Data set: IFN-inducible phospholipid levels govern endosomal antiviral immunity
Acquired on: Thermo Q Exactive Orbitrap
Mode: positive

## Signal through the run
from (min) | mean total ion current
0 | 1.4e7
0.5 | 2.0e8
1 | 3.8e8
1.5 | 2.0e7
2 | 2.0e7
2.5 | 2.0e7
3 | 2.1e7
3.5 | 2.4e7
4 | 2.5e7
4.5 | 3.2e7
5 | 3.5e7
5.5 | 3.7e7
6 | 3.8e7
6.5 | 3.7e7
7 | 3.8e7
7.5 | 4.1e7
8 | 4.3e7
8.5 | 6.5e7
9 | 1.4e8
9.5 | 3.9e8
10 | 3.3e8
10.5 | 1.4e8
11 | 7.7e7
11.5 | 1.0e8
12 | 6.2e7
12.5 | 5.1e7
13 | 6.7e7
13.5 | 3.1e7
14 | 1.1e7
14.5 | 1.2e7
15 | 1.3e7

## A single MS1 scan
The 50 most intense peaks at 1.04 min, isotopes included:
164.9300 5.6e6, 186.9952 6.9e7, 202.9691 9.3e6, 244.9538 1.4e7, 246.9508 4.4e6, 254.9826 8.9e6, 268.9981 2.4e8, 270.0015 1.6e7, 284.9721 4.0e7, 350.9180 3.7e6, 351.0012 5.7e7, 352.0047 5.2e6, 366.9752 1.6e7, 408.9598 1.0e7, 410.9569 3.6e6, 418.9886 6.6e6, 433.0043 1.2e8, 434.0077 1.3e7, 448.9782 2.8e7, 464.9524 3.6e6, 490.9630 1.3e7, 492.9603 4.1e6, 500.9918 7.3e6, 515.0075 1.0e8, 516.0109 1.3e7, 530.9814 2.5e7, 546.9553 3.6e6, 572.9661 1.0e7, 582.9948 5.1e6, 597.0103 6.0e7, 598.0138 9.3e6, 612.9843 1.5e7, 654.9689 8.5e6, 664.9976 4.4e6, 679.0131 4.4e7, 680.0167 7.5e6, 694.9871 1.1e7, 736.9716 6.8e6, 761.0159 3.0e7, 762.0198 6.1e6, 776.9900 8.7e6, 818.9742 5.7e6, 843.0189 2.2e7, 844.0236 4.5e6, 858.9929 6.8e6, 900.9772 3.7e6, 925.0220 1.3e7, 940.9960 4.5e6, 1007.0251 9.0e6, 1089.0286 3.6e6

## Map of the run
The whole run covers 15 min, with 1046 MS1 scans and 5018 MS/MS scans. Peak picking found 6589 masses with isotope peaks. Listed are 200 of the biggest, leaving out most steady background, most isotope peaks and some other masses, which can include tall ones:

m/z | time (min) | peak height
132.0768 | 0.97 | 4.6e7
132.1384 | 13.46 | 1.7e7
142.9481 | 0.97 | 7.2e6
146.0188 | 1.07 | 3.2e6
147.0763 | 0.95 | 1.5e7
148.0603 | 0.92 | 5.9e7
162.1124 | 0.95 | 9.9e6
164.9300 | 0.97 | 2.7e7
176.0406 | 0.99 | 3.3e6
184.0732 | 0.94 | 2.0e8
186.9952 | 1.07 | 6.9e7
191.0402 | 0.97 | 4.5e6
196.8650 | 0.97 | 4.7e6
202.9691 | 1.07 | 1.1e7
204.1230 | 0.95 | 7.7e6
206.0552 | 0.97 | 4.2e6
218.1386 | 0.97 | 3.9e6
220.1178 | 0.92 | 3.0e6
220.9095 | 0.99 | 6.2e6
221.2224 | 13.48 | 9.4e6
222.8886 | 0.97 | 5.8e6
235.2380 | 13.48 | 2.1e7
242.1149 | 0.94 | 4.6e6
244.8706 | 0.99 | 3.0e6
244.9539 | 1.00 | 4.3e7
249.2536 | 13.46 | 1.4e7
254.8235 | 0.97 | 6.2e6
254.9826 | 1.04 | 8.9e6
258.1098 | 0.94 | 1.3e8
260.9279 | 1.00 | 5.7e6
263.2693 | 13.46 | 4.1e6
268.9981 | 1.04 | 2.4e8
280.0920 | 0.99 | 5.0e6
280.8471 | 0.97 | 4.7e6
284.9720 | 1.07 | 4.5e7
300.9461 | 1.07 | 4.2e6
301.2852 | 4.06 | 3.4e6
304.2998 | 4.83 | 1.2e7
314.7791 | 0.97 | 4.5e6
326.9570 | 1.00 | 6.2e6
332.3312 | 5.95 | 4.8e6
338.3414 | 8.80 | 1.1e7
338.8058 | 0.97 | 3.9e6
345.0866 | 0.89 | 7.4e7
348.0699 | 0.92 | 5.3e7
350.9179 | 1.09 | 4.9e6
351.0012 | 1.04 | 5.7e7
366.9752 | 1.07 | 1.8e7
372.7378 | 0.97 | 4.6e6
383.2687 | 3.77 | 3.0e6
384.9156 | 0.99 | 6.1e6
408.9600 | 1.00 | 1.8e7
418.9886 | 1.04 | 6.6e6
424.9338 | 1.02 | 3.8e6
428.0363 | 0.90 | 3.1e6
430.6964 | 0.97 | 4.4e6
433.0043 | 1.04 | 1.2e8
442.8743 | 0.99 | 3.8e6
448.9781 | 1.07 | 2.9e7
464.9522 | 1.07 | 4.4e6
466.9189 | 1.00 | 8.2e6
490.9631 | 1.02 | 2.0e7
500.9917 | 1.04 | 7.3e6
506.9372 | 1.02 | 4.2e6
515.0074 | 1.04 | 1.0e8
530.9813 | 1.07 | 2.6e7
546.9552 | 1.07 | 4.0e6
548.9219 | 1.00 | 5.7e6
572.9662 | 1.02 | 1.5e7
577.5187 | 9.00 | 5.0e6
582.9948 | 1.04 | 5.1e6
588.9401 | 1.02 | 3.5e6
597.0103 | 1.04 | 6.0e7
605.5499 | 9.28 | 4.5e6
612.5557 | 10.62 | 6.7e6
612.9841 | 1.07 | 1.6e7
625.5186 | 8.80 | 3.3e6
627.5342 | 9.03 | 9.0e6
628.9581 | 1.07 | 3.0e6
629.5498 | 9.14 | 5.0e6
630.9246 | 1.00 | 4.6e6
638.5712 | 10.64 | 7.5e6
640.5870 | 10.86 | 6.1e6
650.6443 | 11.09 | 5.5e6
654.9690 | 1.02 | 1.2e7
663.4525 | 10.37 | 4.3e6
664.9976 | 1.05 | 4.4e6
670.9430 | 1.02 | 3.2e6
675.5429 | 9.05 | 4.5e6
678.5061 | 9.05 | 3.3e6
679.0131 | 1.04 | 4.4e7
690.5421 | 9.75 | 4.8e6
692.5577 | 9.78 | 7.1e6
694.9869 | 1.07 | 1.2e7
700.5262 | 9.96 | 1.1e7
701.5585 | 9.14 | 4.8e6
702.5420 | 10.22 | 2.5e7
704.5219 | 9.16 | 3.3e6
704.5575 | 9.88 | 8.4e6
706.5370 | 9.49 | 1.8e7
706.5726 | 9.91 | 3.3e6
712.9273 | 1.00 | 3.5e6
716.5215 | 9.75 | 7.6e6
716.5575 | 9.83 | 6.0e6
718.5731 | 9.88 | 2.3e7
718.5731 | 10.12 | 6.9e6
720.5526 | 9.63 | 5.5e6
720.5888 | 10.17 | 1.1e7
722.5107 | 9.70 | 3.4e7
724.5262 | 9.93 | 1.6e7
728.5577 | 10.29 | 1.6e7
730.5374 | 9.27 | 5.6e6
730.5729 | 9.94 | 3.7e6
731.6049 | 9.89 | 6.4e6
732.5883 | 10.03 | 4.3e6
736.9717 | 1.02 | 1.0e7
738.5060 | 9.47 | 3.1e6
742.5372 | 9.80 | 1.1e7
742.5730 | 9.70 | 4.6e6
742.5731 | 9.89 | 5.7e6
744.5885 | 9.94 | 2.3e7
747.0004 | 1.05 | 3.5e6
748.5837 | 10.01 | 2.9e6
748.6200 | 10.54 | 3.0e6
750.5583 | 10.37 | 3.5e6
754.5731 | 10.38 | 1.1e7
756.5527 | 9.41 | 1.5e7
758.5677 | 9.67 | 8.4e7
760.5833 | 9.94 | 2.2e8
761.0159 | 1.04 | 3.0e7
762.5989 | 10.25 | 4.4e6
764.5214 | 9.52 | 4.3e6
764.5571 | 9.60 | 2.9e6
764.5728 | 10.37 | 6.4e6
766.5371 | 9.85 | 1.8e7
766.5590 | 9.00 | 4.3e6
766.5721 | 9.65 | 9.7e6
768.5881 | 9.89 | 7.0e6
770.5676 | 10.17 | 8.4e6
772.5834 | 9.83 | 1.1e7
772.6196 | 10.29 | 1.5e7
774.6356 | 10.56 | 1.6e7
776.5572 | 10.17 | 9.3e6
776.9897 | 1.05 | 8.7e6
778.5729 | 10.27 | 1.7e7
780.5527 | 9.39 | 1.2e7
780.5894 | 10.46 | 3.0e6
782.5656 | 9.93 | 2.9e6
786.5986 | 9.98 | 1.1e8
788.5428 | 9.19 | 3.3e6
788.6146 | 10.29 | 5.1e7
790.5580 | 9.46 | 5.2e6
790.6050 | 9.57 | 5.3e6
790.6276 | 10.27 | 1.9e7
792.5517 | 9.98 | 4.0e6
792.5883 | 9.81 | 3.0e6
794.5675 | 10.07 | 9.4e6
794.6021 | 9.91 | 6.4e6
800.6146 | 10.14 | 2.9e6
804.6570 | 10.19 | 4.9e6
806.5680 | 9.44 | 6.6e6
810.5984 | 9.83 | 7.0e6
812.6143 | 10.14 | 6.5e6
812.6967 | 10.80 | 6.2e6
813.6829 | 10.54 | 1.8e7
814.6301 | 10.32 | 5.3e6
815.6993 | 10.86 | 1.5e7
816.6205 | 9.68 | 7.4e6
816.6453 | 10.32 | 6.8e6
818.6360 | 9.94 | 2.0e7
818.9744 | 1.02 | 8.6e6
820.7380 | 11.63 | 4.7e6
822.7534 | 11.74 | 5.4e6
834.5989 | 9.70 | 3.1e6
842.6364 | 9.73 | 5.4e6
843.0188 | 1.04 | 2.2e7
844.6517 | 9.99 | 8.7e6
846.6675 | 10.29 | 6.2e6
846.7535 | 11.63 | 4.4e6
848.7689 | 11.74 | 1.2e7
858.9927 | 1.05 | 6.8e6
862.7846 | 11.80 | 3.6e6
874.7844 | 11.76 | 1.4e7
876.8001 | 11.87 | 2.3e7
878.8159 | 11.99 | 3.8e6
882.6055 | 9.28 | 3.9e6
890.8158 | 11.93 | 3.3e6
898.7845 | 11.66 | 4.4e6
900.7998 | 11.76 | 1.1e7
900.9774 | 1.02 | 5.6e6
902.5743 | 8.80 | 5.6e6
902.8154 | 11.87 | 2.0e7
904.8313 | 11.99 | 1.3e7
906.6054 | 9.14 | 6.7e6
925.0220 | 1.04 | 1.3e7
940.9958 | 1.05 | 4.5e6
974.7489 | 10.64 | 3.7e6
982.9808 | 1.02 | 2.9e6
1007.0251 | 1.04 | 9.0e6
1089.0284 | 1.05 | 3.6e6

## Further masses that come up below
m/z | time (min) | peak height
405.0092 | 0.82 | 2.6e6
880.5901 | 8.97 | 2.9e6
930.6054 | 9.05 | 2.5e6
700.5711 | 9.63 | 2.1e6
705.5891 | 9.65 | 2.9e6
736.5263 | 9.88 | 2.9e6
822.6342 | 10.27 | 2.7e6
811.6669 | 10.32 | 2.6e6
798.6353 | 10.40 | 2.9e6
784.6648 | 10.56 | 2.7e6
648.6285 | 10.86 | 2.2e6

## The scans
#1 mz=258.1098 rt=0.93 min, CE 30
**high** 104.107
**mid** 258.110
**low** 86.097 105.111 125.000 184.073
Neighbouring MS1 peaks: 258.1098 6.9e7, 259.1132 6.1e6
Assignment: [M]+, C8H21NO6P, C[N+](C)(C)CCOP(=O)(O)OCC(O)CO, Glycero-3-phosphocholine [level 2].
Fragment ions: 86.097 C5H12N+ (C3H9O6P lost) | 104.107 C5H14NO+ (C3H7O5P lost) | 125.000 C2H6O4P+ (C6H15NO2 lost) | 184.073 C5H15NO4P+ (C3H6O2 lost) | 258.110 precursor

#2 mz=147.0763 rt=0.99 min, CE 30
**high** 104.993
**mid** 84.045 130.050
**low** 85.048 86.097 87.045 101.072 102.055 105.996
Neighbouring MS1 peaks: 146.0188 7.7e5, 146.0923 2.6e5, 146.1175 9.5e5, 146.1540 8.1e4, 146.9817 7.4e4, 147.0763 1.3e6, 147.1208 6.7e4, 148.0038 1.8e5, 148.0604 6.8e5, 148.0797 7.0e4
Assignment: [M+H]+ of C5H10N2O3, probably Glutamine, NC(=O)CCC(N)C(=O)O. Some main peaks are unassigned, so the spectrum may be mixed.

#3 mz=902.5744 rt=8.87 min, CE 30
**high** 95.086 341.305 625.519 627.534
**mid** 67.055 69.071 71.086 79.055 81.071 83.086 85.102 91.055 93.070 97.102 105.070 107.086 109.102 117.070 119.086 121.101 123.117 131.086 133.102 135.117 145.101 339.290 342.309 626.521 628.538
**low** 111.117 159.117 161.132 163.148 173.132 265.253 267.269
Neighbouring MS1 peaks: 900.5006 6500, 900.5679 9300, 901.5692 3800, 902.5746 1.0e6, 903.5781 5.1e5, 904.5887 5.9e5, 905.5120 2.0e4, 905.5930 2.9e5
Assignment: Fragments are those of a phosphatidylinositol. Mass fits PI 38:5, C47H81O13P, as [M+NH4]+.
Fragment ions: 67.055 C5H7+ | 69.071 C5H9+ | 71.086 C5H11+ | 79.055 C6H7+ | 81.071 C6H9+ | 83.086 C6H11+ | 85.102 C6H13+ | 91.055 C7H7+ | 93.070 C7H9+ | 95.086 C7H11+ | 97.102 C7H13+ | 105.070 C8H9+ | 107.086 C8H11+ | 109.102 C8H13+ | 111.117 C8H15+ | 117.070 C9H9+ | 119.086 C9H11+ | 121.101 C9H13+ | 123.117 C9H15+ | 131.086 C10H11+ | 133.102 C10H13+ | 135.117 C10H15+ | 145.101 C11H13+ | 159.117 C12H15+ | 161.132 C12H17+ | 163.148 C12H19+ | 173.132 C13H17+ | 265.253 C18H33O+ | 267.269 C18H35O+ | 339.290 C21H39O3+ | 341.305 C21H41O3+ | 625.519 C34H74O7P+

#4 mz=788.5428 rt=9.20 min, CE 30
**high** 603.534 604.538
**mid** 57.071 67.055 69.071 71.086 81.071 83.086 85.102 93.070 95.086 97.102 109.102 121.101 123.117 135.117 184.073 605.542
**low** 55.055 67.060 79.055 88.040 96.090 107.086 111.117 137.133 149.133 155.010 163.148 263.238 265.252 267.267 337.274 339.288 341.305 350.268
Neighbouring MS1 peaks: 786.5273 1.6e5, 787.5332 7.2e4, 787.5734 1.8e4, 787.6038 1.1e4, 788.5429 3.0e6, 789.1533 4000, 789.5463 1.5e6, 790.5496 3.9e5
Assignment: PS 36:2, C42H78NO10P, [M+H]+; phosphatidylserine by its class-specific fragments.
Fragment ions: 55.055 C4H7+ | 57.071 C4H9+ | 67.055 C5H7+ | 69.071 C5H9+ | 71.086 C5H11+ | 79.055 C6H7+ | 81.071 C6H9+ | 83.086 C6H11+ | 85.102 C6H13+ | 88.040 C3H6NO2+ | 93.070 C7H9+ | 95.086 C7H11+ | 97.102 C7H13+ | 107.086 C8H11+ | 109.102 C8H13+ | 111.117 C8H15+ | 121.101 C9H13+ | 123.117 C9H15+ | 135.117 C10H15+ | 137.133 C10H17+ | 149.133 C11H17+ | 155.010 C3H8O5P+ | 163.148 C12H19+ | 263.238 C18H31O+ | 337.274 C21H37O3+ | 603.534 C39H71O4+ (C3H8NO6P lost)

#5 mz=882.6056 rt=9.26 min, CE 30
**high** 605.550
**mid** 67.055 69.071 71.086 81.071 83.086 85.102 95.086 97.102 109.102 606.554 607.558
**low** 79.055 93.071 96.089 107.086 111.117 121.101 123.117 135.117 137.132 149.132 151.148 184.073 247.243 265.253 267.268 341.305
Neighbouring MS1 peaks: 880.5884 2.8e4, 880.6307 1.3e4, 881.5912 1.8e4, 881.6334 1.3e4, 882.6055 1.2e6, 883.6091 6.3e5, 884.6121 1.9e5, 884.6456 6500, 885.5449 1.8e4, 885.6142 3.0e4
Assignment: Lipid: PI 36:1 (C45H85O13P, [M+NH4]+).
Fragment ions: 67.055 C5H7+ | 69.071 C5H9+ | 71.086 C5H11+ | 81.071 C6H9+ | 83.086 C6H11+ | 85.102 C6H13+ | 95.086 C7H11+ | 97.102 C7H13+ | 109.102 C8H13+ | 111.117 C8H15+ | 121.101 C9H13+ | 123.117 C9H15+ | 135.117 C10H15+ | 265.253 C18H33O+ | 341.305 C21H41O3+ | 605.550 C39H73O4+

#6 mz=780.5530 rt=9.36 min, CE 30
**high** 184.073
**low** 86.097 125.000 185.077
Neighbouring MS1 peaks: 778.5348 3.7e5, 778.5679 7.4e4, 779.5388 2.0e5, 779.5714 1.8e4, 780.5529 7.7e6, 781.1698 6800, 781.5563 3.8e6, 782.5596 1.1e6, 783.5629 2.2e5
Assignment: Lipid: PC 36:5 (C44H78NO8P, [M+H]+).
Fragment ions: 86.097 C5H12N+ | 184.073 C5H15NO4P+

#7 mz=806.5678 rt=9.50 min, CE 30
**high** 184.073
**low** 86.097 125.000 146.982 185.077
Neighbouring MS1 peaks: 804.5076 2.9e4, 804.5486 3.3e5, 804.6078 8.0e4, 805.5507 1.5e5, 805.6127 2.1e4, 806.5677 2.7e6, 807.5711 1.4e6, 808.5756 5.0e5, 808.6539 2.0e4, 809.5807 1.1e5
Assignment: [M+H]+ of PC 38:6, C46H80NO8P.
Fragment ions: 86.097 C5H12N+ | 184.073 C5H15NO4P+

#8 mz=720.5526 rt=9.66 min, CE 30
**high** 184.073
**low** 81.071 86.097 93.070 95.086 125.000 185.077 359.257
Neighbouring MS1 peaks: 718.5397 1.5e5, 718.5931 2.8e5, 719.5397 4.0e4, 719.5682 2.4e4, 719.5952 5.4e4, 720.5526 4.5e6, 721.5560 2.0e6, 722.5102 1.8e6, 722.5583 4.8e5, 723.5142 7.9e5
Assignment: phosphatidylcholine; PC 31:0; C39H78NO8P; [M+H]+. Only the total of carbons and double bonds is known.
Fragment ions: 86.097 C5H12N+ | 184.073 C5H15NO4P+

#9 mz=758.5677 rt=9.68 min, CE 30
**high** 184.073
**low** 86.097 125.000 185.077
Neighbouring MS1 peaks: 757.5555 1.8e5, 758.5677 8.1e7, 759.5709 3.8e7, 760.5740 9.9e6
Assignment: PC 34:2, C42H80NO8P, [M+H]+; phosphatidylcholine by its class-specific fragments. Sum composition; the individual chains are not resolved.
Fragment ions: 86.097 C5H12N+ | 184.073 C5H15NO4P+

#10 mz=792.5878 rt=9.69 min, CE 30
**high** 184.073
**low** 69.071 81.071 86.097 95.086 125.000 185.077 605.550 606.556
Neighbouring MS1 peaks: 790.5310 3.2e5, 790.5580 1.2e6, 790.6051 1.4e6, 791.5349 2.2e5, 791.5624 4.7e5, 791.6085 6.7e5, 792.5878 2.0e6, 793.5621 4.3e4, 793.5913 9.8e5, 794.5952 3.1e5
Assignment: Level 3: PC O-38:6 | C46H82NO7P | [M+H]+.
Fragment ions: 86.097 C5H12N+ | 184.073 C5H15NO4P+ | 605.550 C39H73O4+ (C7H10NO3P lost)

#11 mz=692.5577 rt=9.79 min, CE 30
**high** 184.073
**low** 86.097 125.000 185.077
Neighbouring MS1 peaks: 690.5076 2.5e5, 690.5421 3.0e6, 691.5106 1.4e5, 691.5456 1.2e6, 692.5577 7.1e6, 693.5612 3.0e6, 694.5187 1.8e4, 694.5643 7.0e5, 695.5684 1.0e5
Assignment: Lipid: PC O-30:0 (C38H78NO7P, [M+H]+).
Fragment ions: 86.097 C5H12N+ | 184.073 C5H15NO4P+

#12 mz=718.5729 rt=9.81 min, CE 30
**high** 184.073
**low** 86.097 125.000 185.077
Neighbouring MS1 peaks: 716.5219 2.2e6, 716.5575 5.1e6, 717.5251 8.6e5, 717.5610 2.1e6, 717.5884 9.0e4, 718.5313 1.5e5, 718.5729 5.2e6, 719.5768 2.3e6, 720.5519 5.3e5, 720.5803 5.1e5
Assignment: ether phosphatidylcholine; PC O-32:1; C40H80NO7P; [M+H]+.
Fragment ions: 86.097 C5H12N+ | 184.073 C5H15NO4P+

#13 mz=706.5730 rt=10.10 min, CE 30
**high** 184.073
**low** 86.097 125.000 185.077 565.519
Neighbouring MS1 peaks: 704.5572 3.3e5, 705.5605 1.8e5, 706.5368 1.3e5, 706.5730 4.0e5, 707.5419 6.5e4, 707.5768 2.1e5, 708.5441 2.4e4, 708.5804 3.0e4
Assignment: ether phosphatidylcholine; PC O-31:0; C39H80NO7P; [M+H]+.
Fragment ions: 86.097 C5H12N+ | 184.073 C5H15NO4P+

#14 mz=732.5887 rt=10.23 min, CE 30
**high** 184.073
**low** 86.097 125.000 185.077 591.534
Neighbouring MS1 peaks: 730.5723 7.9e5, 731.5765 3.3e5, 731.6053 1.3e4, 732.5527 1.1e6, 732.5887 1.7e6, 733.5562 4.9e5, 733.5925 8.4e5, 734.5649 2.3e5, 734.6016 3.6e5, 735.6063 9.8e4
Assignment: Level 3: PC O-33:1 | C41H82NO7P | [M+H]+.
Fragment ions: 86.097 C5H12N+ | 184.073 C5H15NO4P+

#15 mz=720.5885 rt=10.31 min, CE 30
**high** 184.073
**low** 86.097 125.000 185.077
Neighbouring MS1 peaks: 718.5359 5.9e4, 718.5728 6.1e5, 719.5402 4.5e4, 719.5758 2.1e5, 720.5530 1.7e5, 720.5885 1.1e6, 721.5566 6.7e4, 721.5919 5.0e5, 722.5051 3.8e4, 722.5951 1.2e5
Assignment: [M+H]+ of PC O-32:0, C40H82NO7P (rule-based lipid annotation). Sum composition; the individual chains are not resolved.
Fragment ions: 86.097 C5H12N+ | 184.073 C5H15NO4P+

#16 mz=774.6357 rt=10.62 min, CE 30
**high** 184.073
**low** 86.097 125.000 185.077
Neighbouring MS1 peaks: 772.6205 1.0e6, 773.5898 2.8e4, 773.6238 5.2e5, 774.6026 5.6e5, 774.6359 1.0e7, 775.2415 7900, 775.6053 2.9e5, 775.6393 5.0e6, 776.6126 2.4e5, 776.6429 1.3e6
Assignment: ether phosphatidylcholine; PC O-36:1; C44H88NO7P; [M+H]+.
Fragment ions: 86.097 C5H12N+ | 184.073 C5H15NO4P+

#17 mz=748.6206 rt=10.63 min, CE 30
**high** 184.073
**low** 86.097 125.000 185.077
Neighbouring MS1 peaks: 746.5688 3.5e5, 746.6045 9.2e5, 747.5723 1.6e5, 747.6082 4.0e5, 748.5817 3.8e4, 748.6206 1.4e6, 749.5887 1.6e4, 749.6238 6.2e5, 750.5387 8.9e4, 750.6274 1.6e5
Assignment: Level 3: PC O-34:0 | C42H86NO7P | [M+H]+.
Fragment ions: 86.097 C5H12N+ | 184.073 C5H15NO4P+

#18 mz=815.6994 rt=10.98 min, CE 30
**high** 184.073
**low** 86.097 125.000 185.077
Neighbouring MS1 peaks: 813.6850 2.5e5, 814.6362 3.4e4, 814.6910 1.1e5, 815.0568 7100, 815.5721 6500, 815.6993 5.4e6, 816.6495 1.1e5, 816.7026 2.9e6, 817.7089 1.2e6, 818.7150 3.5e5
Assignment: Level 3: SM 42:1;O2 | C47H95N2O6P | [M+H]+.
Fragment ions: 86.097 C5H12N+ | 125.000 C2H6O4P+ | 184.073 C5H15NO4P+

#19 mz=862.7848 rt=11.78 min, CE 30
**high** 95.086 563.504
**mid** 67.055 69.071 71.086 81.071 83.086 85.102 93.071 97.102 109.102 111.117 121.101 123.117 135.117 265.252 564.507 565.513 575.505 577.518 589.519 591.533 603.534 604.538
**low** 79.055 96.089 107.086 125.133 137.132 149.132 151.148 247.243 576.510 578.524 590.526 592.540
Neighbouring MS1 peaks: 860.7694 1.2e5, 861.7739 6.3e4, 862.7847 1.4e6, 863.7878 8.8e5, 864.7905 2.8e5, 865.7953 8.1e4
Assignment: Level 3: TG 51:2 | C54H100O6 | [M+NH4]+. Only the total of carbons and double bonds is known.
Fragment ions: 67.055 C5H7+ | 69.071 C5H9+ | 71.086 C5H11+ | 79.055 C6H7+ | 81.071 C6H9+ | 83.086 C6H11+ | 85.102 C6H13+ | 93.071 C7H9+ | 95.086 C7H11+ | 97.102 C7H13+ | 107.086 C8H11+ | 109.102 C8H13+ | 111.117 C8H15+ | 121.101 C9H13+ | 123.117 C9H15+ | 125.133 C9H17+ | 135.117 C10H15+ | 137.132 C10H17+ | 149.132 C11H17+ | 151.148 C11H19+ | 247.243 C18H31+ | 563.504 C36H67O4+ | 575.505 C37H67O4+ | 589.519 C38H69O4+

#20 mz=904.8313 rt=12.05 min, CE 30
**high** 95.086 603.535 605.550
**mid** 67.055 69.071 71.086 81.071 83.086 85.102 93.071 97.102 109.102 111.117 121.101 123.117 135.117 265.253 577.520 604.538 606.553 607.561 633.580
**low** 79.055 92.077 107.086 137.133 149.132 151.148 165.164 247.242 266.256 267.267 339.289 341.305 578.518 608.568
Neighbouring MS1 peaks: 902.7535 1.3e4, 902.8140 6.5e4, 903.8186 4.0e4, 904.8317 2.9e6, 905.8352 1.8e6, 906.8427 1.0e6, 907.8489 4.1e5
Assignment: [M+NH4]+ of TG 54:2, C57H106O6 (rule-based lipid annotation). Only the total of carbons and double bonds is known.
Fragment ions: 67.055 C5H7+ | 69.071 C5H9+ | 71.086 C5H11+ | 79.055 C6H7+ | 81.071 C6H9+ | 83.086 C6H11+ | 85.102 C6H13+ | 93.071 C7H9+ | 95.086 C7H11+ | 97.102 C7H13+ | 107.086 C8H11+ | 109.102 C8H13+ | 111.117 C8H15+ | 121.101 C9H13+ | 123.117 C9H15+ | 135.117 C10H15+ | 137.133 C10H17+ | 149.132 C11H17+ | 151.148 C11H19+ | 165.164 C12H21+ | 247.242 C18H31+ | 265.253 C18H33O+ | 339.289 C21H39O3+ | 341.305 C21H41O3+ | 577.520 C37H69O4+ | 578.518 C36H68NO4+ | 603.535 C39H71O4+

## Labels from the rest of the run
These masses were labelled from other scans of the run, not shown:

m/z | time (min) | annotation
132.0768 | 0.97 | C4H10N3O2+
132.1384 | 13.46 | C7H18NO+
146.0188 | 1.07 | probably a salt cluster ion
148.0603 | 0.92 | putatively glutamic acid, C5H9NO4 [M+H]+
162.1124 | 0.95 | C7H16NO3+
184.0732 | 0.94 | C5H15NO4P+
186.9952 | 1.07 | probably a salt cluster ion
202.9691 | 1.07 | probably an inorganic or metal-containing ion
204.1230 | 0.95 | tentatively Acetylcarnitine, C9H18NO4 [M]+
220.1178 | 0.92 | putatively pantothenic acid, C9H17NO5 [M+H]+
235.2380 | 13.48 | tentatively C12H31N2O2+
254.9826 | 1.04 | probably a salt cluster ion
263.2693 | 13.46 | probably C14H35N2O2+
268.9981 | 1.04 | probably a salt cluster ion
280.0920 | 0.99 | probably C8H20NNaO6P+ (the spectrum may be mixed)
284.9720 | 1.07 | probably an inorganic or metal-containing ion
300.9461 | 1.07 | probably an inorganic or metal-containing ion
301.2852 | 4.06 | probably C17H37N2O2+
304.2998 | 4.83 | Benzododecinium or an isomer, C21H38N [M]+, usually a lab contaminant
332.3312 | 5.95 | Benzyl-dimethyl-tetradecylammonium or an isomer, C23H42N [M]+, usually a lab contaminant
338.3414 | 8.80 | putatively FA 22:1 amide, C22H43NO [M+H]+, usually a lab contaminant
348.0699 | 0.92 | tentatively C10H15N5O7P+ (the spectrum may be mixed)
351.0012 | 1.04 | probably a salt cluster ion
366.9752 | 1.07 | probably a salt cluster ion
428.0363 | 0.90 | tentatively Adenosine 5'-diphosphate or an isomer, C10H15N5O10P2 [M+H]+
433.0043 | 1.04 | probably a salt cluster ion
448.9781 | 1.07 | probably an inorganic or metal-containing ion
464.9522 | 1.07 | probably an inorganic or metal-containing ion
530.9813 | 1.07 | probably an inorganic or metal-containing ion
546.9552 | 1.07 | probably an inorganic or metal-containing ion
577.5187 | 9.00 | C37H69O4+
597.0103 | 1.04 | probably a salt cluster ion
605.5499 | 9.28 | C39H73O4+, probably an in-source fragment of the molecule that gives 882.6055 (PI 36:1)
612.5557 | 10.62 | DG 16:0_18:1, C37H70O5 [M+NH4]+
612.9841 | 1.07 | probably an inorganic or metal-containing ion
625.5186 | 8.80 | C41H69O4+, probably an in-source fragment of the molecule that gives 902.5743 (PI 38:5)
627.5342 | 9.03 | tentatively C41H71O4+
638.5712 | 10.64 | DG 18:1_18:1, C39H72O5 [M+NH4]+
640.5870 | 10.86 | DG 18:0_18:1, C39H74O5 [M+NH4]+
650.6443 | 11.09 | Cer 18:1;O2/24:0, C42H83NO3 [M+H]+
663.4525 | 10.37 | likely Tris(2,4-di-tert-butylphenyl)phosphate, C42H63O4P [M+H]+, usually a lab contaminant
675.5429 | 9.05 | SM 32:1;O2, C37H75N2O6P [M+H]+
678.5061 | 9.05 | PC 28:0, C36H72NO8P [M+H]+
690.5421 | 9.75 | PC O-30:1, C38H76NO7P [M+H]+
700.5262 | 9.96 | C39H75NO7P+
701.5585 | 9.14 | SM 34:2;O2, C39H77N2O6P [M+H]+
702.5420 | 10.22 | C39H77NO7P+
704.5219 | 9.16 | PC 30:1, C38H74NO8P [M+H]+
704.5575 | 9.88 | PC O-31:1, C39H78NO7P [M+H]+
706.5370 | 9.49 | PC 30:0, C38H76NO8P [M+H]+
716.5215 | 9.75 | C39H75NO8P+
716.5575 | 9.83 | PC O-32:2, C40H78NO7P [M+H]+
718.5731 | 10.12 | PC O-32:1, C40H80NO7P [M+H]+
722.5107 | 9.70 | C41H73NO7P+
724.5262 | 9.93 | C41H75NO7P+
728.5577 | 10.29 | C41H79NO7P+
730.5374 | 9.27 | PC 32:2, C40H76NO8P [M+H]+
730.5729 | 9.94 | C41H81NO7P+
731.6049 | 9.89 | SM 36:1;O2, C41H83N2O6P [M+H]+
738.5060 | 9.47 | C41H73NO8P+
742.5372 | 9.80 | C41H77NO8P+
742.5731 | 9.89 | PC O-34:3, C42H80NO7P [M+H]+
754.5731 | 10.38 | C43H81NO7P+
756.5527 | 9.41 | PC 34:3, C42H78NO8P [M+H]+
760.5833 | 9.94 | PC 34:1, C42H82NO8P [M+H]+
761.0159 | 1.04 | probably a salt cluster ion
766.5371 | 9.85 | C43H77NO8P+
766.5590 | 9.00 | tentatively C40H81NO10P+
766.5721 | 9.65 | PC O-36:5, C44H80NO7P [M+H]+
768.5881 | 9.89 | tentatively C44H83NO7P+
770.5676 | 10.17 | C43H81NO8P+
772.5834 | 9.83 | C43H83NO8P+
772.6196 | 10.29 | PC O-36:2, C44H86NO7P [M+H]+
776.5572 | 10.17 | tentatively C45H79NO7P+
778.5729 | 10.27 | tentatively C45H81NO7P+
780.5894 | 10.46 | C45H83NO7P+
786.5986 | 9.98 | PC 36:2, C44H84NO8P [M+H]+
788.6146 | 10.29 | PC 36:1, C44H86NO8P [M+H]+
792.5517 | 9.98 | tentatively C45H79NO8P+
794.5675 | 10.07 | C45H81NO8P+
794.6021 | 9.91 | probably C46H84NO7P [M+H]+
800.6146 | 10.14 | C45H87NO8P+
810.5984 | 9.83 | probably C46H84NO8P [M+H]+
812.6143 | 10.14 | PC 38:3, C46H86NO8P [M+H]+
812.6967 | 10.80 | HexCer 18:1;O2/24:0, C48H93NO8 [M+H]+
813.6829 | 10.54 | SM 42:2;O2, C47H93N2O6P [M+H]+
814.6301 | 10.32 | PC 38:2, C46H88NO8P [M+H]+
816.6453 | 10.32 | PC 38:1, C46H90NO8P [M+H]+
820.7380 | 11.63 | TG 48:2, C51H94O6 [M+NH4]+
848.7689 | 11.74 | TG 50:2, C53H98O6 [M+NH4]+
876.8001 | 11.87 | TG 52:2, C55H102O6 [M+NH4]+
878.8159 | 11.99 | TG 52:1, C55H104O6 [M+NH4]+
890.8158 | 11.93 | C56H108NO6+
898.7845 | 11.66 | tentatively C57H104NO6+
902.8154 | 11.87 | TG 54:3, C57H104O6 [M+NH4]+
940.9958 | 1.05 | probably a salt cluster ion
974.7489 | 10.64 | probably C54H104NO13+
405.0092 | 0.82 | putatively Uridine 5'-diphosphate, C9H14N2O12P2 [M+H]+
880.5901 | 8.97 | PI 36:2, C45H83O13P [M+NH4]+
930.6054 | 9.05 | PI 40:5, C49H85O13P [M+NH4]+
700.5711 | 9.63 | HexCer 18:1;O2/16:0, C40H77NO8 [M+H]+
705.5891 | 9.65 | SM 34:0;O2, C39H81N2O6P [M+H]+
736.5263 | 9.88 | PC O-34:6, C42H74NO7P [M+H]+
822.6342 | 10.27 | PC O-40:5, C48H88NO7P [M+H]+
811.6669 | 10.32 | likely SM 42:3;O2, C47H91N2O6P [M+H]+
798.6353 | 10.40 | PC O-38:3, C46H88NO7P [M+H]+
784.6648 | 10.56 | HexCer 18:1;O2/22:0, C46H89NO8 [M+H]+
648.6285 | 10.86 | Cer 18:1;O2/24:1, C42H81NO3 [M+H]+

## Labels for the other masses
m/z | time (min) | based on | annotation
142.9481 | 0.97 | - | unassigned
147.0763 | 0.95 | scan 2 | likely Glutamine, C5H10N2O3 [M+H]+ (the spectrum may be mixed)
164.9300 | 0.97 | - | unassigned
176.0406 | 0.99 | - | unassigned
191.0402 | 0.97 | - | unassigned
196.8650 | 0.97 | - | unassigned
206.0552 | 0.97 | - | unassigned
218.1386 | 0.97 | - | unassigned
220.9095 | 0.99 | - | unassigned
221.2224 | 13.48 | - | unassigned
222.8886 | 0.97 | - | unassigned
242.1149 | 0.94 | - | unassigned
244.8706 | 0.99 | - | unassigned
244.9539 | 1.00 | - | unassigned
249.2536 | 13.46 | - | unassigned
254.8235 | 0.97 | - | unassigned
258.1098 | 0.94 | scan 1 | putatively Glycero-3-phosphocholine, C8H21NO6P [M]+
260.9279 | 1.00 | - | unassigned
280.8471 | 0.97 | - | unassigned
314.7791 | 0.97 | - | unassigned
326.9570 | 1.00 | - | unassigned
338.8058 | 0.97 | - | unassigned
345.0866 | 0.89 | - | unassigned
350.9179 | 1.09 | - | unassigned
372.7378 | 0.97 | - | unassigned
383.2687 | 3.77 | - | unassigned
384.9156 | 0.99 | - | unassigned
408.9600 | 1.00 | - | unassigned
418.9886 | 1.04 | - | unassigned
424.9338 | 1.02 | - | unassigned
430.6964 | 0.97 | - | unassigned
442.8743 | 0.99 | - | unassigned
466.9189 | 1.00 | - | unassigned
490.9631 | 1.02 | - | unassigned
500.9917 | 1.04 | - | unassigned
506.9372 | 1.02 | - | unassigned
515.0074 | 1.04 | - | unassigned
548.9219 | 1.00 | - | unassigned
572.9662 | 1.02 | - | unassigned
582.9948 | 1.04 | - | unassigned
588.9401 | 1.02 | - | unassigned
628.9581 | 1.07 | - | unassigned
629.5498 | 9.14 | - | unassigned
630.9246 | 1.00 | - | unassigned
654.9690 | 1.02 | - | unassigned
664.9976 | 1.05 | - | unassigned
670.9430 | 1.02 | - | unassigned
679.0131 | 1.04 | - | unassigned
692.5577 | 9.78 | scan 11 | PC O-30:0, C38H78NO7P [M+H]+
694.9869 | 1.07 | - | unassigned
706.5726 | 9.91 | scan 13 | PC O-31:0, C39H80NO7P [M+H]+
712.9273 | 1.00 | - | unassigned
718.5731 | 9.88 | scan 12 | PC O-32:1, C40H80NO7P [M+H]+
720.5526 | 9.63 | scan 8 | PC 31:0, C39H78NO8P [M+H]+
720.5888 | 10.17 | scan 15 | PC O-32:0, C40H82NO7P [M+H]+
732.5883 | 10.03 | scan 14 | PC O-33:1, C41H82NO7P [M+H]+
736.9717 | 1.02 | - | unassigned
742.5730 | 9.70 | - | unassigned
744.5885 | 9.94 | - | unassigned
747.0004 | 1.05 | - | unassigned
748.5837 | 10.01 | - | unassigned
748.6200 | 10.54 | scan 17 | PC O-34:0, C42H86NO7P [M+H]+
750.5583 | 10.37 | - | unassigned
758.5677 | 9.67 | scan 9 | PC 34:2, C42H80NO8P [M+H]+
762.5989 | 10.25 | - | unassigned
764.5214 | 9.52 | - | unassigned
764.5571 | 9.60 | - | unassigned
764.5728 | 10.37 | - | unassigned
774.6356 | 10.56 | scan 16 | PC O-36:1, C44H88NO7P [M+H]+
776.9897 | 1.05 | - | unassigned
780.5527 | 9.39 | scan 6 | PC 36:5, C44H78NO8P [M+H]+
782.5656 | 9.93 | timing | probably [M+Na]+ of the molecule that gives 760.5833 (PC 34:1)
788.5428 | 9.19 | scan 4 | PS 36:2, C42H78NO10P [M+H]+
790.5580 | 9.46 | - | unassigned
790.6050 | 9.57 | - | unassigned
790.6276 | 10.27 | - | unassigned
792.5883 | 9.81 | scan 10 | PC O-38:6, C46H82NO7P [M+H]+
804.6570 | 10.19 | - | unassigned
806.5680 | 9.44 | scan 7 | PC 38:6, C46H80NO8P [M+H]+
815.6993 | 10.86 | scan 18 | SM 42:1;O2, C47H95N2O6P [M+H]+
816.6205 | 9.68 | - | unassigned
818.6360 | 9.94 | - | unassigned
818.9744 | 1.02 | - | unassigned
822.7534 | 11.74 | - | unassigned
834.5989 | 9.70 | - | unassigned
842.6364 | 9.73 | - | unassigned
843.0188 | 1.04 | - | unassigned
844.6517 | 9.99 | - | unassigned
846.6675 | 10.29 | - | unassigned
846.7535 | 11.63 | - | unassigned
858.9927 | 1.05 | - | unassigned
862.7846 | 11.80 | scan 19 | TG 51:2, C54H100O6 [M+NH4]+
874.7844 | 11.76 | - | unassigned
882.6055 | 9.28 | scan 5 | PI 36:1, C45H85O13P [M+NH4]+
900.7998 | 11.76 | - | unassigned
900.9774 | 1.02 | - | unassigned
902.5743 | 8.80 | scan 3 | PI 38:5, C47H81O13P [M+NH4]+
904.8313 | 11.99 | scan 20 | TG 54:2, C57H106O6 [M+NH4]+
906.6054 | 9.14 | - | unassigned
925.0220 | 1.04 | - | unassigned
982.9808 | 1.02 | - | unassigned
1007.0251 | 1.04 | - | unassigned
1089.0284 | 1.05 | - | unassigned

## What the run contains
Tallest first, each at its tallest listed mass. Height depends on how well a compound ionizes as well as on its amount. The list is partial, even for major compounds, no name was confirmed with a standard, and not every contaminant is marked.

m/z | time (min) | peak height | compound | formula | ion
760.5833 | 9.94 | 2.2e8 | PC 34:1 | C42H82NO8P | [M+H]+
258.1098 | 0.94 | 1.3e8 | putatively Glycero-3-phosphocholine | C8H21NO6P | [M]+
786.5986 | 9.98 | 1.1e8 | PC 36:2 | C44H84NO8P | [M+H]+
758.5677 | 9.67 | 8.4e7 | PC 34:2 | C42H80NO8P | [M+H]+
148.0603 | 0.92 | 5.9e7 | putatively glutamic acid | C5H9NO4 | [M+H]+
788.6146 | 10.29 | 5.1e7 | PC 36:1 | C44H86NO8P | [M+H]+
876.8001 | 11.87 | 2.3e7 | TG 52:2 | C55H102O6 | [M+NH4]+
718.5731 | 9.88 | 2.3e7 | PC O-32:1 | C40H80NO7P | [M+H]+
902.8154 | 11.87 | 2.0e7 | TG 54:3 | C57H104O6 | [M+NH4]+
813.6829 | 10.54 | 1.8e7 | SM 42:2;O2 | C47H93N2O6P | [M+H]+
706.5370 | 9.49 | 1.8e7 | PC 30:0 | C38H76NO8P | [M+H]+
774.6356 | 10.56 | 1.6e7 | PC O-36:1 | C44H88NO7P | [M+H]+
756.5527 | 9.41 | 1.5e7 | PC 34:3 | C42H78NO8P | [M+H]+
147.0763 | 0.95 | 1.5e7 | likely Glutamine (the spectrum may be mixed) | C5H10N2O3 | [M+H]+
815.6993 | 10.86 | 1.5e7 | SM 42:1;O2 | C47H95N2O6P | [M+H]+
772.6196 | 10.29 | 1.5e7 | PC O-36:2 | C44H86NO7P | [M+H]+
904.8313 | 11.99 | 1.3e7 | TG 54:2 | C57H106O6 | [M+NH4]+
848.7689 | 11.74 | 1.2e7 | TG 50:2 | C53H98O6 | [M+NH4]+
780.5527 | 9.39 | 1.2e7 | PC 36:5 | C44H78NO8P | [M+H]+
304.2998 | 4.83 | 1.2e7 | Benzododecinium or an isomer, usually a lab contaminant | C21H38N | [M]+
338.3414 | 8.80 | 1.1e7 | putatively FA 22:1 amide, usually a lab contaminant | C22H43NO | [M+H]+
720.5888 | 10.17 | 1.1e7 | PC O-32:0 | C40H82NO7P | [M+H]+
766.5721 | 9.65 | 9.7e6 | PC O-36:5 | C44H80NO7P | [M+H]+
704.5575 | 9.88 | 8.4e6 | PC O-31:1 | C39H78NO7P | [M+H]+
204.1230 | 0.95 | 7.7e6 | tentatively Acetylcarnitine | C9H18NO4 | [M]+
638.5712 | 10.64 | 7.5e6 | DG 18:1_18:1 | C39H72O5 | [M+NH4]+
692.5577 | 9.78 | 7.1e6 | PC O-30:0 | C38H78NO7P | [M+H]+
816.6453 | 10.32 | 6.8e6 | PC 38:1 | C46H90NO8P | [M+H]+
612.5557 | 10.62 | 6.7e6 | DG 16:0_18:1 | C37H70O5 | [M+NH4]+
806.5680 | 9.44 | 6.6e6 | PC 38:6 | C46H80NO8P | [M+H]+
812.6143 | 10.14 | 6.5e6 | PC 38:3 | C46H86NO8P | [M+H]+
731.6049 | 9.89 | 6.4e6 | SM 36:1;O2 | C41H83N2O6P | [M+H]+
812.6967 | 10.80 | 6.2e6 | HexCer 18:1;O2/24:0 | C48H93NO8 | [M+H]+
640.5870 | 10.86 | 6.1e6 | DG 18:0_18:1 | C39H74O5 | [M+NH4]+
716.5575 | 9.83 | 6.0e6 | PC O-32:2 | C40H78NO7P | [M+H]+
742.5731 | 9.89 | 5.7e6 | PC O-34:3 | C42H80NO7P | [M+H]+
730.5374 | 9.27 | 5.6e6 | PC 32:2 | C40H76NO8P | [M+H]+
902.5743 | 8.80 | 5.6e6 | PI 38:5 | C47H81O13P | [M+NH4]+
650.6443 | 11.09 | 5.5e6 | Cer 18:1;O2/24:0 | C42H83NO3 | [M+H]+
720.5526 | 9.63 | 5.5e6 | PC 31:0 | C39H78NO8P | [M+H]+
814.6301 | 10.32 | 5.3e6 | PC 38:2 | C46H88NO8P | [M+H]+
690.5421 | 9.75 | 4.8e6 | PC O-30:1 | C38H76NO7P | [M+H]+
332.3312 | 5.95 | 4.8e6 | Benzyl-dimethyl-tetradecylammonium or an isomer, usually a lab contaminant | C23H42N | [M]+
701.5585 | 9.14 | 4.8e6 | SM 34:2;O2 | C39H77N2O6P | [M+H]+
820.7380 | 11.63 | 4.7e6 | TG 48:2 | C51H94O6 | [M+NH4]+
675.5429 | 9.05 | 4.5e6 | SM 32:1;O2 | C37H75N2O6P | [M+H]+
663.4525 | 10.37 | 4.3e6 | likely Tris(2,4-di-tert-butylphenyl)phosphate, usually a lab contaminant | C42H63O4P | [M+H]+
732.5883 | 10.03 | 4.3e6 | PC O-33:1 | C41H82NO7P | [M+H]+
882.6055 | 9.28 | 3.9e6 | PI 36:1 | C45H85O13P | [M+NH4]+
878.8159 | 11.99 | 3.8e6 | TG 52:1 | C55H104O6 | [M+NH4]+
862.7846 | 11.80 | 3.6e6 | TG 51:2 | C54H100O6 | [M+NH4]+
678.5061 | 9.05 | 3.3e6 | PC 28:0 | C36H72NO8P | [M+H]+
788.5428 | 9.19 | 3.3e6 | PS 36:2 | C42H78NO10P | [M+H]+
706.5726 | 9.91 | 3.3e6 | PC O-31:0 | C39H80NO7P | [M+H]+
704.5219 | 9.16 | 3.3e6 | PC 30:1 | C38H74NO8P | [M+H]+
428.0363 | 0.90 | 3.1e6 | tentatively Adenosine 5'-diphosphate or an isomer | C10H15N5O10P2 | [M+H]+
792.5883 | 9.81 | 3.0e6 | PC O-38:6 | C46H82NO7P | [M+H]+
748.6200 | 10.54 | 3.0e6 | PC O-34:0 | C42H86NO7P | [M+H]+
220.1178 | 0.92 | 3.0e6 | putatively pantothenic acid | C9H17NO5 | [M+H]+
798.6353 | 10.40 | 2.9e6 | PC O-38:3 | C46H88NO7P | [M+H]+
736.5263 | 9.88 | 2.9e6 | PC O-34:6 | C42H74NO7P | [M+H]+
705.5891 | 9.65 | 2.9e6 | SM 34:0;O2 | C39H81N2O6P | [M+H]+
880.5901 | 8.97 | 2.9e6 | PI 36:2 | C45H83O13P | [M+NH4]+
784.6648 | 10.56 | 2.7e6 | HexCer 18:1;O2/22:0 | C46H89NO8 | [M+H]+
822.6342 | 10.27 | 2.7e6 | PC O-40:5 | C48H88NO7P | [M+H]+
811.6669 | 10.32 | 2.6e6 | likely SM 42:3;O2 | C47H91N2O6P | [M+H]+
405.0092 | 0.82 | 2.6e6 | putatively Uridine 5'-diphosphate | C9H14N2O12P2 | [M+H]+
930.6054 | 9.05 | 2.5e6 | PI 40:5 | C49H85O13P | [M+NH4]+
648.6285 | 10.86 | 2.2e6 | Cer 18:1;O2/24:1 | C42H81NO3 | [M+H]+
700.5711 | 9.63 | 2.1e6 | HexCer 18:1;O2/16:0 | C40H77NO8 | [M+H]+